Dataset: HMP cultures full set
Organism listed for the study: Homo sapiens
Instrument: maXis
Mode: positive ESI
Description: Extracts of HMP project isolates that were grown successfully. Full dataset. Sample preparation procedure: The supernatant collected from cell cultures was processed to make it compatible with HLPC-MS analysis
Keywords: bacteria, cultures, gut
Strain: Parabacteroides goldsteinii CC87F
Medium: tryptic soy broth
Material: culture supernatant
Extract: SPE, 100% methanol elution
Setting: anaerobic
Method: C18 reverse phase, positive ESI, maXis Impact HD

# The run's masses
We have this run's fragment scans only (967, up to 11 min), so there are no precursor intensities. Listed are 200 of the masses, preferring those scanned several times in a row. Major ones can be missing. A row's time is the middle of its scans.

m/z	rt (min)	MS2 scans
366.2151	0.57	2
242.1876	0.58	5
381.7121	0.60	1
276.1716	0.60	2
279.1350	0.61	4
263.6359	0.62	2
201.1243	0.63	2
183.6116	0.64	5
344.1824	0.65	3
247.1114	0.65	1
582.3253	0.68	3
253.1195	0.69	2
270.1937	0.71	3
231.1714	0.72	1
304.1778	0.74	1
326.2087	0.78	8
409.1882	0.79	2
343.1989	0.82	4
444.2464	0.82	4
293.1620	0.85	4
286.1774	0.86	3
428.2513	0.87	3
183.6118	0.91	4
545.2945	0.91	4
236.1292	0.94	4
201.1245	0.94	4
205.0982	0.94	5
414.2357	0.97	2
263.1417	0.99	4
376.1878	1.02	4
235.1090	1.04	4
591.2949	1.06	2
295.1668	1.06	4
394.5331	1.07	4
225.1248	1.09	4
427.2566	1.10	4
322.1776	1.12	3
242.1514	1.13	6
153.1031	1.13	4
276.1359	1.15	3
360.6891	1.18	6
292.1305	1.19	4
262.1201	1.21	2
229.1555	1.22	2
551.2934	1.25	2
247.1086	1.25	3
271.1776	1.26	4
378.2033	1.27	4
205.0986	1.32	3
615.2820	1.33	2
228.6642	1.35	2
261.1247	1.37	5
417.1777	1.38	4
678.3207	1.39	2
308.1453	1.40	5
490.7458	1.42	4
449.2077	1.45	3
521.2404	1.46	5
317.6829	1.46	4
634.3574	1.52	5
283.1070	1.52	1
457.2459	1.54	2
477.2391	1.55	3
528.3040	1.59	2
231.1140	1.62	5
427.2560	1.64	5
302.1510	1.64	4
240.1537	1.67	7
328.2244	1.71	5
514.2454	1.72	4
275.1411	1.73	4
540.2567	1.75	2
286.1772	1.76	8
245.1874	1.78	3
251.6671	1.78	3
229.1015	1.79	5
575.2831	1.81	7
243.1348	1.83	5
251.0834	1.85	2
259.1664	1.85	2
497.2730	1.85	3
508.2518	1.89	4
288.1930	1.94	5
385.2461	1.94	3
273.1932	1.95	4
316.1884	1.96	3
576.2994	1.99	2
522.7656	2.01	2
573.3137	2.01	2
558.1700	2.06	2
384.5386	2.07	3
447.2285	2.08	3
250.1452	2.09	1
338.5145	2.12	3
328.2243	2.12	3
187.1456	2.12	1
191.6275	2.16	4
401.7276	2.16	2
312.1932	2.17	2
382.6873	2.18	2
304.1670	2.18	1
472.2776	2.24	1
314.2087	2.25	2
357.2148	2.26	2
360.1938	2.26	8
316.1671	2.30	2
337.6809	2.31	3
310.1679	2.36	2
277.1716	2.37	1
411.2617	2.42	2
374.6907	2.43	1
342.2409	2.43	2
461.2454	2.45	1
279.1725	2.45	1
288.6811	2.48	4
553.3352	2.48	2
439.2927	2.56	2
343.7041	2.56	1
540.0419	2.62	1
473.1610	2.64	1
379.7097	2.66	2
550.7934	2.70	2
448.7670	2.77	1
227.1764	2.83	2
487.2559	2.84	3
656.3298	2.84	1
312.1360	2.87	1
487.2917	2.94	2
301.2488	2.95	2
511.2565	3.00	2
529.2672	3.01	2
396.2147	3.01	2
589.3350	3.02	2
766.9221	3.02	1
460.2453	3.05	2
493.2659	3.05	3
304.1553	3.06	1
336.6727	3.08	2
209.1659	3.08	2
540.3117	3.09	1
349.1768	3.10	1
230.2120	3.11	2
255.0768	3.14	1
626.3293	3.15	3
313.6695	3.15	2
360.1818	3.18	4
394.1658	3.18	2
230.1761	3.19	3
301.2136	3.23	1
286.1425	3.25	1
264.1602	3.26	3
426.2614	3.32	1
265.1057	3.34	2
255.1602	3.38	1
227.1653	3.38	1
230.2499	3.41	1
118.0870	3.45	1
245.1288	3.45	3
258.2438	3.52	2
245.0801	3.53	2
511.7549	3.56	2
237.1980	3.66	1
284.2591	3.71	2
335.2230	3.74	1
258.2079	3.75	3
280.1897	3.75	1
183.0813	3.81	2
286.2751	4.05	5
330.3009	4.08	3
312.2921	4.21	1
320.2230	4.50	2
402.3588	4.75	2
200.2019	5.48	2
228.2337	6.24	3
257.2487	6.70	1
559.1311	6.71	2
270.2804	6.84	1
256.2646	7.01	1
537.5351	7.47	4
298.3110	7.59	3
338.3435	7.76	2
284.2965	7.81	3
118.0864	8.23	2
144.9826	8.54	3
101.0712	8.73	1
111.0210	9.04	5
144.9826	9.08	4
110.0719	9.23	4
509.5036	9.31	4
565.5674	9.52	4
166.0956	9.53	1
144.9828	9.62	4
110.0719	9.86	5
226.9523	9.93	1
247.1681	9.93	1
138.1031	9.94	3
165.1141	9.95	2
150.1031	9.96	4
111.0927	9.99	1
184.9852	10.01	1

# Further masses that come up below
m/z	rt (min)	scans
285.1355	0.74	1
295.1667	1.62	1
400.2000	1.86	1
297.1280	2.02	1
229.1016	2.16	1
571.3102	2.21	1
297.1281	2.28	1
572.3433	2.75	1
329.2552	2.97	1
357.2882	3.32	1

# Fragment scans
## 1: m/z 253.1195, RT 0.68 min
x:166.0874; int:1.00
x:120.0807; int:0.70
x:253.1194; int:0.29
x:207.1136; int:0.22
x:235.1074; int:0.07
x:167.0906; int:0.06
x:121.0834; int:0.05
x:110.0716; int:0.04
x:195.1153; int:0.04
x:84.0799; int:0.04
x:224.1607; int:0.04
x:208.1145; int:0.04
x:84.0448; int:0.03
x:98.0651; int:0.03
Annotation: Formula C12H16N2O4, ion [M+H]+. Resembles Ser-phe (NC(CO)C(=O)NC(Cc1ccccc1)C(=O)O) but not peak for peak; possibly an isomer.
Peak assignments: 84.0448 C4H6NO+ | 120.0807 C8H10N+ | 166.0874 C9H12NO2+ (C3H5NO2 lost) | 207.1136 C11H15N2O2+ (CH2O2 lost) | 235.1074 C12H15N2O3+ (H2O lost) | 253.1194 C12H17N2O4+ precursor

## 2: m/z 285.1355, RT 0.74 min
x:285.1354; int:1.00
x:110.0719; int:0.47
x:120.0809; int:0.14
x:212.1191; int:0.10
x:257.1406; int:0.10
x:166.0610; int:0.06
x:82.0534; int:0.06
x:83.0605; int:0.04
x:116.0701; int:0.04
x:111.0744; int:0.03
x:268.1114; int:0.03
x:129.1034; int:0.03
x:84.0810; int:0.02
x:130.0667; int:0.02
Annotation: Tentatively CYCLO(-HIS-PHE), O=C1NC(Cc2cnc[nH]2)C(=O)NC1Cc1ccccc1 or a related isomer (C15H16N4O2, [M+H]+). Likely class: Carboxylic acids and derivatives.
Peak assignments: 83.0605 C4H7N2+ | 84.0810 C5H10N+ | 110.0719 C5H8N3+ | 116.0701 C5H10NO2+ | 120.0809 C8H10N+ | 166.0610 C7H8N3O2+ | 212.1191 C13H14N3+ (C2H3NO2 lost) | 257.1406 C14H17N4O+ (CO lost) | 285.1354 C15H17N4O2+ precursor

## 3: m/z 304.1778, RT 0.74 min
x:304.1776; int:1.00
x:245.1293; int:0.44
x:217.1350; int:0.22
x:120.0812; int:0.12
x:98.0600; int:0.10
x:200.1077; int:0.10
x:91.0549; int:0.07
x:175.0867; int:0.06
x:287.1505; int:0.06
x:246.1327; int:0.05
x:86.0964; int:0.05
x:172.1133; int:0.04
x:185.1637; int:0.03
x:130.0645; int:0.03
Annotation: [M+H]+ of C15H21N5O2; probably N=C(N)NCCCC1NC(=O)C(Cc2ccccc2)NC1=O or a near isomer. Likely class: Carboxylic acids and derivatives.
Peak assignments: 86.0964 C5H12N+ | 91.0549 C7H7+ | 98.0600 C5H8NO+ | 120.0812 C8H10N+ | 130.0645 C9H8N+ | 172.1133 C12H14N+ | 175.0867 C10H11N2O+ | 200.1077 C13H14NO+ | 217.1350 C13H17N2O+ (C2H5N3O lost) | 245.1293 C14H17N2O2+ (CH5N3 lost) | 287.1505 C15H19N4O2+ (NH3 lost) | 304.1776 C15H22N5O2+ precursor

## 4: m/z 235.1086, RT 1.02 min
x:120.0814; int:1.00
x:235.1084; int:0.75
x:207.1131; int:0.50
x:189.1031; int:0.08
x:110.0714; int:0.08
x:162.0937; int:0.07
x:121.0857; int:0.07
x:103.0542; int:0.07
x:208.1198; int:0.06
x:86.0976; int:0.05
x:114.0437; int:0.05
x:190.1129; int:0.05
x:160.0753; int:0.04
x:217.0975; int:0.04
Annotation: [M+H]+ of C12H14N2O3; probably CYCLO(-PHE-SER), O=C1NC(Cc2ccccc2)C(=O)NC1CO or a near isomer.
Peak assignments: 103.0542 C8H7+ | 120.0814 C8H10N+ | 160.0753 C10H10NO+ (C2H5NO2 lost) | 189.1031 C11H13N2O+ (CH2O2 lost) | 207.1131 C11H15N2O2+ (CO lost) | 235.1084 C12H15N2O3+ precursor

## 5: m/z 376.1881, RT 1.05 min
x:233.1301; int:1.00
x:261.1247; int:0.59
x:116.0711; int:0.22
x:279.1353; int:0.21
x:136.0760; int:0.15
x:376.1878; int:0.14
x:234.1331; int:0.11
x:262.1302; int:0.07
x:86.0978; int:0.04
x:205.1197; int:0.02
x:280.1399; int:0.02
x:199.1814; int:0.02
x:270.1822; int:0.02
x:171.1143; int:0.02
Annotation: [M+H]+ of C19H25N3O5; probably Pro-Tyr-Pro, O=C(NC(Cc1ccc(O)cc1)C(=O)N1CCCC1C(=O)O)C1CCCN1 or a near isomer.
Peak assignments: 116.0711 C5H10NO2+ | 136.0760 C8H10NO+ | 233.1301 C13H17N2O2+ | 261.1247 C14H17N2O3+ | 279.1353 C14H19N2O4+ (C5H7NO lost) | 376.1878 C19H26N3O5+ precursor

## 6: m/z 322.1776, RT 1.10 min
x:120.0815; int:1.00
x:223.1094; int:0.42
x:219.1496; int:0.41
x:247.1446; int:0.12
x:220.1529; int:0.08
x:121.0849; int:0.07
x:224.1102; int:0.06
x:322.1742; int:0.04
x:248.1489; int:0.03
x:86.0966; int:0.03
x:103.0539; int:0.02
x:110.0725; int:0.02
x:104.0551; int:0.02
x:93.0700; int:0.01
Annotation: [M+H]+ of C16H23N3O4; probably Val-Phe-Gly, CC(C)C(N)C(=O)NC(Cc1ccccc1)C(=O)NCC(=O)O or a near isomer.
Peak assignments: 120.0815 C8H10N+ | 219.1496 C13H19N2O+ | 223.1094 C11H15N2O3+ (C5H9NO lost) | 247.1446 C14H19N2O2+ (C2H5NO2 lost) | 322.1742 C16H24N3O4+ precursor

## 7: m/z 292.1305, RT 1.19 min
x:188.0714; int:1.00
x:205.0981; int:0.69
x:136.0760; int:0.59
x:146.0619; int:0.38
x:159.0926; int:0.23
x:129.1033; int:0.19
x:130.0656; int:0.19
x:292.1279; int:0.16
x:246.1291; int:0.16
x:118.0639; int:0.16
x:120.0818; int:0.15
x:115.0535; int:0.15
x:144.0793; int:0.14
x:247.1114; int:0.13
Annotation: [M+H]+ of C14H17N3O4; probably NC(CO)C(=O)NC(Cc1c[nH]c2ccccc12)C(=O)O or a near isomer.
Peak assignments: 120.0818 C8H10N+ | 129.1033 C6H13N2O+ | 130.0656 C9H8N+ | 136.0760 C8H10NO+ | 159.0926 C10H11N2+ | 188.0714 C11H10NO2+ | 205.0981 C11H13N2O2+ (C3H5NO2 lost) | 292.1279 C14H18N3O4+ precursor

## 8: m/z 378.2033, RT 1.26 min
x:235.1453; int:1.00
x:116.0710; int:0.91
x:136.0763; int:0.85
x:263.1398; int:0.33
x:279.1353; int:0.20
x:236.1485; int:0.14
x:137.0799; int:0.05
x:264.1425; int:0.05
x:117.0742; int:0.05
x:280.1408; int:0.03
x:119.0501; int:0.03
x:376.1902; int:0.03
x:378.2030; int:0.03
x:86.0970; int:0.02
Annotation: [M+H]+ of C19H27N3O5; probably Tyr-Val-Pro, CC(C)C(NC(=O)C(N)Cc1ccc(O)cc1)C(=O)N1CCCC1C(=O)O or a near isomer.
Peak assignments: 116.0710 C5H10NO2+ | 136.0763 C8H10NO+ | 235.1453 C13H19N2O2+ | 263.1398 C14H19N2O3+ | 279.1353 C14H19N2O4+ (C5H9NO lost) | 378.2030 C19H28N3O5+ precursor

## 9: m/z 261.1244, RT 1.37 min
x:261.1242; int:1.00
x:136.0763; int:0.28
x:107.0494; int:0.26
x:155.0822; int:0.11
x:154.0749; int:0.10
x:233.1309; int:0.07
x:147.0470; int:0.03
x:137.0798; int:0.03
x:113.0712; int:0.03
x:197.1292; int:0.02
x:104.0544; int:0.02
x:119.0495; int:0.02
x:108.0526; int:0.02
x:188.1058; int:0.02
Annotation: Formula C14H16N2O3, ion [M+H]+. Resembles cyclo(tyrosyl-prolyl) (Oc1ccc(CC2N=C(O)C3CCCN3C2=O)cc1) but not peak for peak; possibly an isomer.
Peak assignments: 107.0494 C7H7O+ | 113.0712 C5H9N2O+ | 119.0495 C8H7O+ | 136.0763 C8H10NO+ | 154.0749 C7H10N2O2+• | 155.0822 C7H11N2O2+ | 261.1242 C14H17N2O3+ precursor

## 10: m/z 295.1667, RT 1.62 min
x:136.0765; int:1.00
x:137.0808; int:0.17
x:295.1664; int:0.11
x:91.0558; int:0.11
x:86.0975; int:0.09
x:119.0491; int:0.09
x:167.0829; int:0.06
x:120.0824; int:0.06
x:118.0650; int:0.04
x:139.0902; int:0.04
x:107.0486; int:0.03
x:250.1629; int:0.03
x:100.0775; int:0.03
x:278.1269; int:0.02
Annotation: [M+H]+ of C15H22N2O4: H-Tyr-Leu-OH, CC(C)CC(NC(=O)C(N)Cc1ccc(O)cc1)C(=O)O, or an isomer much like it.
Peak assignments: 86.0975 C5H12N+ | 118.0650 C8H8N+ | 119.0491 C8H7O+ | 136.0765 C8H10NO+ | 167.0829 C8H11N2O2+ | 295.1664 C15H23N2O4+ precursor
Structure candidates for C15H22N2O4 [M+H]+, most likely first: 0.39 H-Tyr-Leu-OH, CC(C)CC(NC(=O)C(N)Cc1ccc(O)cc1)C(=O)O | 0.09 H-Tyr-Ile-OH, CCC(C)C(NC(=O)C(N)Cc1ccc(O)cc1)C(=O)O | 0.52 something else

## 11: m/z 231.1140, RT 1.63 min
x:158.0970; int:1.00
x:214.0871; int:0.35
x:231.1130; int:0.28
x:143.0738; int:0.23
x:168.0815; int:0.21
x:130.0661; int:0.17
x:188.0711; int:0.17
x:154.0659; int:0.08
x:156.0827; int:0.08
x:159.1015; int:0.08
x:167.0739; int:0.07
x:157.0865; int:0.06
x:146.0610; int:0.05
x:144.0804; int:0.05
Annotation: Neutral formula C13H14N2O2 ([M+H]+); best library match Tetrahydroharman-3-carboxylic acid, SMILES CC1NC(C(=O)O)Cc2c1[nH]c1ccccc21.
Peak assignments: 130.0661 C9H8N+ indolylmethyl (quinolinium) | 143.0738 C10H9N+• | 144.0804 C10H10N+ (C3H5NO2 lost) | 146.0610 C9H8NO+ (C4H7NO lost) | 154.0659 C11H8N+ (C2H7NO2 lost) | 158.0970 C11H12N+ (C2H3NO2 lost) | 168.0815 C12H10N+ (CH5NO2 lost) | 188.0711 C11H10NO2+ (C2H5N lost) | 214.0871 C13H12NO2+ (NH3 lost) | 231.1130 C13H15N2O2+ precursor

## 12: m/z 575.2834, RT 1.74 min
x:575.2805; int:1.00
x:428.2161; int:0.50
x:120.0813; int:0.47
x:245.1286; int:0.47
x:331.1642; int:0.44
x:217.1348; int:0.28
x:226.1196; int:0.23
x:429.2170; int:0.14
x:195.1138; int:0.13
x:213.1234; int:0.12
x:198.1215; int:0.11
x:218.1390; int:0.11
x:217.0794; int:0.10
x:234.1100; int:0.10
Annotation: [M+H]+ of C27H38N6O8; probably NC(=O)CCC(NC(=O)C1CCCN1C(=O)C1CCCN1C(=O)C(N)Cc1ccccc1)C(=O)NC(CO)C(=O)O or a near isomer. Likely class: Polypeptides.
Peak assignments: 120.0813 C8H10N+ | 195.1138 C10H15N2O2+ | 213.1234 C10H17N2O3+ | 217.1348 C13H17N2O+ | 226.1196 C10H16N3O3+ | 234.1100 C8H16N3O5+ | 245.1286 C14H17N2O2+ | 428.2161 C18H30N5O7+ | 575.2805 C27H39N6O8+ precursor

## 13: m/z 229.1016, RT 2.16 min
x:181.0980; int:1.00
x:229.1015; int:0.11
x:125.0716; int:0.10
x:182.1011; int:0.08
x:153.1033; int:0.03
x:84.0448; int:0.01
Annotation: Tentatively cyclo(methionylpropyl), CSCCC1NC(=O)C2CCCN2C1=O or a related isomer (C10H16N2O2S, [M+H]+).
Peak assignments: 125.0716 C6H9N2O+ | 181.0980 C9H13N2O2+ (CH4S lost) | 229.1015 C10H17N2O2S+ precursor

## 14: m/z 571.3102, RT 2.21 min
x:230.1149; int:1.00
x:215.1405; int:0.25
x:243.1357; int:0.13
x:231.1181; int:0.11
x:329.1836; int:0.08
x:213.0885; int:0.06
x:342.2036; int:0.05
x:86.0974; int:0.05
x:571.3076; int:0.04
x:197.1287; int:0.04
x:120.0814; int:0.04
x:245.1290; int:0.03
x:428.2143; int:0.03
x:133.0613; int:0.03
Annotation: Tentatively CCC(C)C(NC(=O)C(N)CCC(=O)O)C(=O)NC(C(=O)N1CCCC1C(=O)NC(CC(N)=O)C(=O)O)C(C)C or a related isomer (C25H42N6O9, [M+H]+).
Peak assignments: 86.0974 C5H12N+ | 215.1405 C10H19N2O3+ | 230.1149 C9H16N3O4+ | 329.1836 C14H25N4O5+ | 342.2036 C16H28N3O5+ | 571.3076 C25H43N6O9+ precursor
Structure candidates for C25H42N6O9 [M+H]+, most likely first: 0.13 CCC(C)C(NC(=O)C(N)CCC(=O)O)C(=O)NC(C(=O)N1CCCC1C(=O)NC(CC(N)=O)C(=O)O)C(C)C | 0.87 something else

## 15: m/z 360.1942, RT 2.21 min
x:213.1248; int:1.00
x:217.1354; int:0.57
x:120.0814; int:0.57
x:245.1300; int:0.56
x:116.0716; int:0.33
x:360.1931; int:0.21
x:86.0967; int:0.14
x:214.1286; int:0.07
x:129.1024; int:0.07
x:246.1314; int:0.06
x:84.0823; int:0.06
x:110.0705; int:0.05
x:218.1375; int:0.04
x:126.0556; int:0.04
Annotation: [M+H]+ of C19H25N3O4; probably Phe-Pro-Pro, NC(Cc1ccccc1)C(=O)N1CCCC1C(=O)N1CCCC1C(=O)O or a near isomer. Likely class: Polypeptides.
Peak assignments: 86.0967 C5H12N+ | 116.0716 C5H10NO2+ | 120.0814 C8H10N+ | 129.1024 C6H13N2O+ | 213.1248 C10H17N2O3+ | 245.1300 C14H17N2O2+ | 360.1931 C19H26N3O4+ precursor

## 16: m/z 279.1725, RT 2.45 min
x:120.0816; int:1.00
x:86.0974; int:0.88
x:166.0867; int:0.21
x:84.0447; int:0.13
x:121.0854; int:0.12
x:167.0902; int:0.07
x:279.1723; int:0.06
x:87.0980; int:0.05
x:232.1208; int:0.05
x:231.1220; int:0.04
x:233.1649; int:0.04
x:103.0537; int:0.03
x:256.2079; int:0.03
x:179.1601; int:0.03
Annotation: Tentatively H-Leu-Phe-OH, CC(C)CC(N)C(=O)NC(Cc1ccccc1)C(=O)O or a related isomer (C15H22N2O3, [M+H]+). Likely class: Carboxylic acids and derivatives.
Peak assignments: 84.0447 C4H6NO+ | 86.0974 C5H12N+ | 120.0816 C8H10N+ | 166.0867 C9H12NO2+ | 279.1723 C15H23N2O3+ precursor

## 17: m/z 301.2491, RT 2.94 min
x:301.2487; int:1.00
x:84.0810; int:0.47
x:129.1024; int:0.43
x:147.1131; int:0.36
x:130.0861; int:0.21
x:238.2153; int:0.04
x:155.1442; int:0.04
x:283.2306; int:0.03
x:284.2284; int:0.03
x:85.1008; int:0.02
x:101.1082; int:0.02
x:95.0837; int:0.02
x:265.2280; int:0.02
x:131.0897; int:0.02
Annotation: Tentatively Lys-C10:0, CCCCCCCCCC(=O)NC(CCCCN)C(=O)O (C16H32N2O3, [M+H]+).
Peak assignments: 84.0810 C5H10N+ | 85.1008 C6H13+ | 101.1082 C5H13N2+ | 129.1024 C6H13N2O+ | 130.0861 C6H12NO2+ | 147.1131 C6H15N2O2+ | 155.1442 C10H19O+ | 301.2487 C16H33N2O3+ precursor
Structure candidates for C16H32N2O3 [M+H]+, most likely first: 0.64 Lys-C10:0, CCCCCCCCCC(=O)NC(CCCCN)C(=O)O | 0.36 something else

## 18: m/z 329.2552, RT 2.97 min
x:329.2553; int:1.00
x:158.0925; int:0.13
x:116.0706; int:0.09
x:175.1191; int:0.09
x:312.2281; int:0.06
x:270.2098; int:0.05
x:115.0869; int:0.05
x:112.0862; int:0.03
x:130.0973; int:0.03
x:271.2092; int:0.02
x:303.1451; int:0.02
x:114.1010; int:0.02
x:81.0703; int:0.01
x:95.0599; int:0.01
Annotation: Level 3: C16H32N4O3 | [M+H]+ | C10:0 N-Acyl Arginine or isomer | C(CCN=C(N)N)C(NC(=O)CCCCCCCCC)C(=O)O.
Peak assignments: 81.0703 C6H9+ | 95.0599 C5H7N2+ | 115.0869 C5H11N2O+ | 116.0706 C5H10NO2+ | 130.0973 C5H12N3O+ | 158.0925 C6H12N3O2+ | 175.1191 C6H15N4O2+ | 312.2281 C16H30N3O3+ (NH3 lost) | 329.2553 C16H33N4O3+ precursor

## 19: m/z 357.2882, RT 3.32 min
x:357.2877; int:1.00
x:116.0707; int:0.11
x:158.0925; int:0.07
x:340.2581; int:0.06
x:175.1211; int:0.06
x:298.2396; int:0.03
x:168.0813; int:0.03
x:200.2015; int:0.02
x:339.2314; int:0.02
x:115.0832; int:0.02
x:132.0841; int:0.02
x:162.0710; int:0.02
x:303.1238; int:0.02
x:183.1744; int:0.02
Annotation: [M+H]+ of C18H36N4O3; probably Arg-C12:0, CCCCCCCCCCCC(=O)NC(CCCNC(=N)N)C(=O)O or a near isomer.

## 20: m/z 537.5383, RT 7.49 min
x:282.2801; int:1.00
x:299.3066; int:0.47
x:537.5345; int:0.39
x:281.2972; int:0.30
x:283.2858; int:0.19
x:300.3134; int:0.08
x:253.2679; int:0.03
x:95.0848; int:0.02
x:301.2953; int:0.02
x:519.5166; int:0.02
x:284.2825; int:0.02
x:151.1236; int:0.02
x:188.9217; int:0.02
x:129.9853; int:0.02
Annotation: Tentatively N-[2-(hexadecanoylamino)ethyl]hexadecanamide, CCCCCCCCCCCCCCCC(=O)NCCNC(=O)CCCCCCCCCCCCCCC or a related isomer (C34H68N2O2, [M+H]+).
Peak assignments: 281.2972 C18H37N2+ | 282.2801 C18H36NO+ | 299.3066 C18H39N2O+ | 537.5345 C34H69N2O2+ precursor

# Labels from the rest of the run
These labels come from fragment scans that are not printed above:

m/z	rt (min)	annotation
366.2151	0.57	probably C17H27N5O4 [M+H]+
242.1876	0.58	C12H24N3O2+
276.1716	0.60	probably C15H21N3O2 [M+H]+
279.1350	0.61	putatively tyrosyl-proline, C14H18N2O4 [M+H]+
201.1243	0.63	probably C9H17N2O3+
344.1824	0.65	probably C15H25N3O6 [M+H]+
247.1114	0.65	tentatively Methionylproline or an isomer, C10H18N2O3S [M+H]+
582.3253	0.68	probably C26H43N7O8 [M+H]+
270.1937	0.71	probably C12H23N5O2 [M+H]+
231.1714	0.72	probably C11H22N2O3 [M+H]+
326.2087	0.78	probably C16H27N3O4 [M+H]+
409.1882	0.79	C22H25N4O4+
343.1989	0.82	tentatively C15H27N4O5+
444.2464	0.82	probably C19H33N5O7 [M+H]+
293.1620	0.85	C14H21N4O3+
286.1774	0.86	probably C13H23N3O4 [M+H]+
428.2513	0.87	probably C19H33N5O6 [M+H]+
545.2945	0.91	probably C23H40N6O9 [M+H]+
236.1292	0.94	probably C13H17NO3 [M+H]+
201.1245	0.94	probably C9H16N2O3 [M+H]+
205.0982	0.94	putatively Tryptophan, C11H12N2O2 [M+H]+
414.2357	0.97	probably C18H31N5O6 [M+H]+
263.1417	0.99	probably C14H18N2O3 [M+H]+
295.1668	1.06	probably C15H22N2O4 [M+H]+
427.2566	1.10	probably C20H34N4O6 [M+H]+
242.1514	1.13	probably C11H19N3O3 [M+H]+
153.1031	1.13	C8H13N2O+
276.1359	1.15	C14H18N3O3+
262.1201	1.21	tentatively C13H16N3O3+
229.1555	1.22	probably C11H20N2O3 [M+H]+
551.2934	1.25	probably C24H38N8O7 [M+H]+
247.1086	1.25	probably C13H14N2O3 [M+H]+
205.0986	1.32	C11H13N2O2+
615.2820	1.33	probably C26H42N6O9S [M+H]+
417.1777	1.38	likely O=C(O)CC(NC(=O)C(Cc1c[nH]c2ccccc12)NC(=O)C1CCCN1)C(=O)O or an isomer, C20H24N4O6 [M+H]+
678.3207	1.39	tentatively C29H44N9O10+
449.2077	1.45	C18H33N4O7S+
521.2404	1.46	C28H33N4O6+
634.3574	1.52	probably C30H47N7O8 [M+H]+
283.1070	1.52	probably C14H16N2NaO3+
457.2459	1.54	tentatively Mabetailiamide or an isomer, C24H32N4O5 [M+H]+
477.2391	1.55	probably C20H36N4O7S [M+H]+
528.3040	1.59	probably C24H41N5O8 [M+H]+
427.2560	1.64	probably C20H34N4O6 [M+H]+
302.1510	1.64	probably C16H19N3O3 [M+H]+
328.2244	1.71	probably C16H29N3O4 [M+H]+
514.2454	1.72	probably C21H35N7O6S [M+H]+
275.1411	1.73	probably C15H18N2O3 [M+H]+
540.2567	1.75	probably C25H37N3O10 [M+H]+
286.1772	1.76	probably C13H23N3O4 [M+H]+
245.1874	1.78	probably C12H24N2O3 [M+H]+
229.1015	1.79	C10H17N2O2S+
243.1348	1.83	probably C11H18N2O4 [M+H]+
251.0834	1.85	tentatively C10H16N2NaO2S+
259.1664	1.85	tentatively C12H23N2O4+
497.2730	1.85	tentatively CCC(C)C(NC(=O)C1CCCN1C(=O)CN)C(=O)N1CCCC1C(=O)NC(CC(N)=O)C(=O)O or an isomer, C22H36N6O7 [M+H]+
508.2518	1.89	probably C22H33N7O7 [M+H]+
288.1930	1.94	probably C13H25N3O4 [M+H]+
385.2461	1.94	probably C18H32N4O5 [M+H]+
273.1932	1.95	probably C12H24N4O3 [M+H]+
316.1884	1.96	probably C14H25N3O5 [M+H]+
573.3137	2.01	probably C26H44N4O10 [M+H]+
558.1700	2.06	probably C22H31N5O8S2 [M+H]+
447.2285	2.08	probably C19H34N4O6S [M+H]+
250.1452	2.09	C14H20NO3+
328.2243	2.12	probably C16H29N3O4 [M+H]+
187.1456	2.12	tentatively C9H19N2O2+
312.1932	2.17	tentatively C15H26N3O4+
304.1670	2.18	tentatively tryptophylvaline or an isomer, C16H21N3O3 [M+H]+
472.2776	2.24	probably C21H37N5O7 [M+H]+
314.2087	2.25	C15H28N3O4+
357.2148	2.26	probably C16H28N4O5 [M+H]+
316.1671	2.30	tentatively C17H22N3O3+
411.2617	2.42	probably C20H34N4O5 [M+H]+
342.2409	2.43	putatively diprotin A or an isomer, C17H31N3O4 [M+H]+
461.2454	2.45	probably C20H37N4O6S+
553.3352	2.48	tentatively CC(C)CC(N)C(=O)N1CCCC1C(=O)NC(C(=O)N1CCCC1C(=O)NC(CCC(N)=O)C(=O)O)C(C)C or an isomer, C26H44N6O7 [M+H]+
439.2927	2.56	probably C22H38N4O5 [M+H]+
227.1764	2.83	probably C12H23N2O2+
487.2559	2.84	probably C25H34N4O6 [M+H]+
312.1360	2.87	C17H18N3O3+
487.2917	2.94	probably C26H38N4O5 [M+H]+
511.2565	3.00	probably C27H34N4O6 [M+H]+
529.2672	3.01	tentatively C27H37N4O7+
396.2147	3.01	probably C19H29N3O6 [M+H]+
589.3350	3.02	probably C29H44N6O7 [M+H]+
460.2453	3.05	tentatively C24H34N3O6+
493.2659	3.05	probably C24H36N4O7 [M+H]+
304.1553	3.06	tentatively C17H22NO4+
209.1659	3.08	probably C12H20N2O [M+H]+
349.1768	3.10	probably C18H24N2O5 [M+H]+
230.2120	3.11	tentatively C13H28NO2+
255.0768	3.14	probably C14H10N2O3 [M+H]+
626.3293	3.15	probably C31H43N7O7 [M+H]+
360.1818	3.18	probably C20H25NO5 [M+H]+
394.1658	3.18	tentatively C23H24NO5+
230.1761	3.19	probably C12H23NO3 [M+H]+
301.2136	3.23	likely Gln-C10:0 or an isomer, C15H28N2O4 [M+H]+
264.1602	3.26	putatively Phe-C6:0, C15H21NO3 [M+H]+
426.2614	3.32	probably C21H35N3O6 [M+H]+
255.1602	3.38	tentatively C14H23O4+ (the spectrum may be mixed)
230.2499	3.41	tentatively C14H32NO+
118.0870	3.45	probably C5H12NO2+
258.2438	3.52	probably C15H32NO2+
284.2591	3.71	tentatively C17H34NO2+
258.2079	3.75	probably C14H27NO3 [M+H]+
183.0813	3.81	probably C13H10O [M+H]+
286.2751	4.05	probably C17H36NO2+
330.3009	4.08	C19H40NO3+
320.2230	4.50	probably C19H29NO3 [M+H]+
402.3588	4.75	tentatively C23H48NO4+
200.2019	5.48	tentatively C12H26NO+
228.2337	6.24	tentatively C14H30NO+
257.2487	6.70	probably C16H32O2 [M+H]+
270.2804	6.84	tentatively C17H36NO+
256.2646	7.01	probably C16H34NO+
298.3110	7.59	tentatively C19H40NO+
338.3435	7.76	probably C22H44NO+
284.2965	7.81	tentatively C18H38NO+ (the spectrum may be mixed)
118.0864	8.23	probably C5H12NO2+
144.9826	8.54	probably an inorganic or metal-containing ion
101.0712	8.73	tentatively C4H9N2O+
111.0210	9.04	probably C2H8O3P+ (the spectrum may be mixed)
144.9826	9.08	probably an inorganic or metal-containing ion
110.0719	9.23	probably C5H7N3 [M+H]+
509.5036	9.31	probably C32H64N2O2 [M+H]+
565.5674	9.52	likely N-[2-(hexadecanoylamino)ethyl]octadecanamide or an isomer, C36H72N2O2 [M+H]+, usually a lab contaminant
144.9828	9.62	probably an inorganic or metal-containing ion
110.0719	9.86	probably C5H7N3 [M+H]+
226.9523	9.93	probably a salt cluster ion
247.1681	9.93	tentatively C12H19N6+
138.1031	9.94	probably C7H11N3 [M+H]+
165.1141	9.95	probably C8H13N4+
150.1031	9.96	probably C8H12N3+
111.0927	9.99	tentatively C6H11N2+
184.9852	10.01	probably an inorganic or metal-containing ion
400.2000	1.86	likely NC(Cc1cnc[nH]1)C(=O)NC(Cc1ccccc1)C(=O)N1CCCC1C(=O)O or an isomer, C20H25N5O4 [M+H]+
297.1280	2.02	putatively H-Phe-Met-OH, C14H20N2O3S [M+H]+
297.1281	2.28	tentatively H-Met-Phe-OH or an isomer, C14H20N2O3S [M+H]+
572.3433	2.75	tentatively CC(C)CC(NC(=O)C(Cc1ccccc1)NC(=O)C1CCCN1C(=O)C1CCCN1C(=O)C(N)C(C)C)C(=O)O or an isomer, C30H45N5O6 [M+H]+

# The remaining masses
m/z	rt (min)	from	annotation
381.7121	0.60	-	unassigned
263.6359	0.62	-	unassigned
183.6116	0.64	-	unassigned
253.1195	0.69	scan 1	tentatively Ser-phe or an isomer, C12H16N2O4 [M+H]+
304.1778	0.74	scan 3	likely N=C(N)NCCCC1NC(=O)C(Cc2ccccc2)NC1=O or an isomer, C15H21N5O2 [M+H]+
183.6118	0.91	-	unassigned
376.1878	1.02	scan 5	likely Pro-Tyr-Pro or an isomer, C19H25N3O5 [M+H]+
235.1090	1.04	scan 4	likely CYCLO(-PHE-SER) or an isomer, C12H14N2O3 [M+H]+
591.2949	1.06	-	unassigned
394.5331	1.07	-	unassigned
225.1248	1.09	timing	probably [M+H-NH3]+ of the molecule that gives 242.1514 (C11H19N3O3)
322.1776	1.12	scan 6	likely Val-Phe-Gly or an isomer, C16H23N3O4 [M+H]+
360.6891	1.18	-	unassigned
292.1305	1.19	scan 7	likely NC(CO)C(=O)NC(Cc1c[nH]c2ccccc12)C(=O)O or an isomer, C14H17N3O4 [M+H]+
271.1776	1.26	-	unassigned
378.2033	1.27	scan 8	likely Tyr-Val-Pro or an isomer, C19H27N3O5 [M+H]+
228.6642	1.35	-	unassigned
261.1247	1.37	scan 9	tentatively cyclo(tyrosyl-prolyl) or an isomer, C14H16N2O3 [M+H]+
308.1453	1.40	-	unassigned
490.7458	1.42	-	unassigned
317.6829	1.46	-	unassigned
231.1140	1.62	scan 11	putatively Tetrahydroharman-3-carboxylic acid, C13H14N2O2 [M+H]+
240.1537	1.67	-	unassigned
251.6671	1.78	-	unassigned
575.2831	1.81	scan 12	likely NC(=O)CCC(NC(=O)C1CCCN1C(=O)C1CCCN1C(=O)C(N)Cc1ccccc1)C(=O)NC(CO)C(=O)O or an isomer, C27H38N6O8 [M+H]+
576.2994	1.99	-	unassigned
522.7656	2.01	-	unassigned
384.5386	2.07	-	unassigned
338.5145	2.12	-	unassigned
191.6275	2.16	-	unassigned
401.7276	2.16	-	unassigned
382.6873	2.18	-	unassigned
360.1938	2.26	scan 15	likely Phe-Pro-Pro or an isomer, C19H25N3O4 [M+H]+
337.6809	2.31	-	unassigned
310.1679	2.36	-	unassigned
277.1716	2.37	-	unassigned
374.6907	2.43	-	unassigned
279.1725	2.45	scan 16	tentatively H-Leu-Phe-OH or an isomer, C15H22N2O3 [M+H]+
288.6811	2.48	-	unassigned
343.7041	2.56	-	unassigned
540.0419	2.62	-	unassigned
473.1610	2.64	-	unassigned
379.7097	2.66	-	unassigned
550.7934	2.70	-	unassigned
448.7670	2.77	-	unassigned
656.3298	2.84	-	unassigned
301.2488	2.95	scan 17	tentatively Lys-C10:0, C16H32N2O3 [M+H]+
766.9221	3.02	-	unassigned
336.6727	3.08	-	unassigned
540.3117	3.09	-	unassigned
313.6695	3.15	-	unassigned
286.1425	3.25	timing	probably [M+Na]+ of the molecule that gives 264.1602 (putatively Phe-C6:0)
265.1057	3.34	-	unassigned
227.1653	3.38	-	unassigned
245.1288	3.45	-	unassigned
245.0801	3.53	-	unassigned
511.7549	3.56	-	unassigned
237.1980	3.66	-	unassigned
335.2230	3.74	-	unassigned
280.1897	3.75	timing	probably [M+Na]+ of the molecule that gives 258.2079 (C14H27NO3)
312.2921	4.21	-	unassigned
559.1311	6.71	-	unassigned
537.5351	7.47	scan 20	tentatively N-[2-(hexadecanoylamino)ethyl]hexadecanamide or an isomer, C34H68N2O2 [M+H]+, usually a lab contaminant
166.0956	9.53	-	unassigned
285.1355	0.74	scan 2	tentatively CYCLO(-HIS-PHE) or an isomer, C15H16N4O2 [M+H]+
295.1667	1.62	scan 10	H-Tyr-Leu-OH or an isomer, C15H22N2O4 [M+H]+
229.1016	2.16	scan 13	tentatively cyclo(methionylpropyl) or an isomer, C10H16N2O2S [M+H]+
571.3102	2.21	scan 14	tentatively CCC(C)C(NC(=O)C(N)CCC(=O)O)C(=O)NC(C(=O)N1CCCC1C(=O)NC(CC(N)=O)C(=O)O)C(C)C or an isomer, C25H42N6O9 [M+H]+
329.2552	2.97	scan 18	tentatively C10:0 N-Acyl Arginine or an isomer, C16H32N4O3 [M+H]+
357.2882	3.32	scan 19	likely Arg-C12:0 or an isomer, C18H36N4O3 [M+H]+

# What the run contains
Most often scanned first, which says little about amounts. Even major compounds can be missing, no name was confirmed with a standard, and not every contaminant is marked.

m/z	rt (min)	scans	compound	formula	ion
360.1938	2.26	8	likely Phe-Pro-Pro or an isomer	C19H25N3O4	[M+H]+
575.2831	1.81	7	likely NC(=O)CCC(NC(=O)C1CCCN1C(=O)C1CCCN1C(=O)C(N)Cc1ccccc1)C(=O)NC(CO)C(=O)O or an isomer	C27H38N6O8	[M+H]+
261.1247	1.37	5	tentatively cyclo(tyrosyl-prolyl) or an isomer	C14H16N2O3	[M+H]+
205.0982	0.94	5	putatively Tryptophan	C11H12N2O2	[M+H]+
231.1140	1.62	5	putatively Tetrahydroharman-3-carboxylic acid	C13H14N2O2	[M+H]+
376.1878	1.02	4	likely Pro-Tyr-Pro or an isomer	C19H25N3O5	[M+H]+
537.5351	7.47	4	tentatively N-[2-(hexadecanoylamino)ethyl]hexadecanamide or an isomer, usually a lab contaminant	C34H68N2O2	[M+H]+
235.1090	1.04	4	likely CYCLO(-PHE-SER) or an isomer	C12H14N2O3	[M+H]+
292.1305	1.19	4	likely NC(CO)C(=O)NC(Cc1c[nH]c2ccccc12)C(=O)O or an isomer	C14H17N3O4	[M+H]+
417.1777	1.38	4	likely O=C(O)CC(NC(=O)C(Cc1c[nH]c2ccccc12)NC(=O)C1CCCN1)C(=O)O or an isomer	C20H24N4O6	[M+H]+
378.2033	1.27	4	likely Tyr-Val-Pro or an isomer	C19H27N3O5	[M+H]+
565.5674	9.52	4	likely N-[2-(hexadecanoylamino)ethyl]octadecanamide or an isomer, usually a lab contaminant	C36H72N2O2	[M+H]+
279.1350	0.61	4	putatively tyrosyl-proline	C14H18N2O4	[M+H]+
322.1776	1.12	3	likely Val-Phe-Gly or an isomer	C16H23N3O4	[M+H]+
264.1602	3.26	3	putatively Phe-C6:0	C15H21NO3	[M+H]+
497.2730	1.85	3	tentatively CCC(C)C(NC(=O)C1CCCN1C(=O)CN)C(=O)N1CCCC1C(=O)NC(CC(N)=O)C(=O)O or an isomer	C22H36N6O7	[M+H]+
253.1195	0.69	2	tentatively Ser-phe or an isomer	C12H16N2O4	[M+H]+
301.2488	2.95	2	tentatively Lys-C10:0	C16H32N2O3	[M+H]+
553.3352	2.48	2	tentatively CC(C)CC(N)C(=O)N1CCCC1C(=O)NC(C(=O)N1CCCC1C(=O)NC(CCC(N)=O)C(=O)O)C(C)C or an isomer	C26H44N6O7	[M+H]+
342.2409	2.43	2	putatively diprotin A or an isomer	C17H31N3O4	[M+H]+
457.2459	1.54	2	tentatively Mabetailiamide or an isomer	C24H32N4O5	[M+H]+
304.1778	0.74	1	likely N=C(N)NCCCC1NC(=O)C(Cc2ccccc2)NC1=O or an isomer	C15H21N5O2	[M+H]+
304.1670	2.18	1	tentatively tryptophylvaline or an isomer	C16H21N3O3	[M+H]+
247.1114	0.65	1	tentatively Methionylproline or an isomer	C10H18N2O3S	[M+H]+
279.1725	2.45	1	tentatively H-Leu-Phe-OH or an isomer	C15H22N2O3	[M+H]+
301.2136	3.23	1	likely Gln-C10:0 or an isomer	C15H28N2O4	[M+H]+
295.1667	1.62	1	H-Tyr-Leu-OH or an isomer	C15H22N2O4	[M+H]+
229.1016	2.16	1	tentatively cyclo(methionylpropyl) or an isomer	C10H16N2O2S	[M+H]+
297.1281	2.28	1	tentatively H-Met-Phe-OH or an isomer	C14H20N2O3S	[M+H]+
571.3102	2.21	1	tentatively CCC(C)C(NC(=O)C(N)CCC(=O)O)C(=O)NC(C(=O)N1CCCC1C(=O)NC(CC(N)=O)C(=O)O)C(C)C or an isomer	C25H42N6O9	[M+H]+
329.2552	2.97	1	tentatively C10:0 N-Acyl Arginine or an isomer	C16H32N4O3	[M+H]+
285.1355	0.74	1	tentatively CYCLO(-HIS-PHE) or an isomer	C15H16N4O2	[M+H]+
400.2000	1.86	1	likely NC(Cc1cnc[nH]1)C(=O)NC(Cc1ccccc1)C(=O)N1CCCC1C(=O)O or an isomer	C20H25N5O4	[M+H]+
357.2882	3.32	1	likely Arg-C12:0 or an isomer	C18H36N4O3	[M+H]+
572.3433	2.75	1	tentatively CC(C)CC(NC(=O)C(Cc1ccccc1)NC(=O)C1CCCN1C(=O)C1CCCN1C(=O)C(N)C(C)C)C(=O)O or an isomer	C30H45N5O6	[M+H]+
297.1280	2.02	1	putatively H-Phe-Met-OH	C14H20N2O3S	[M+H]+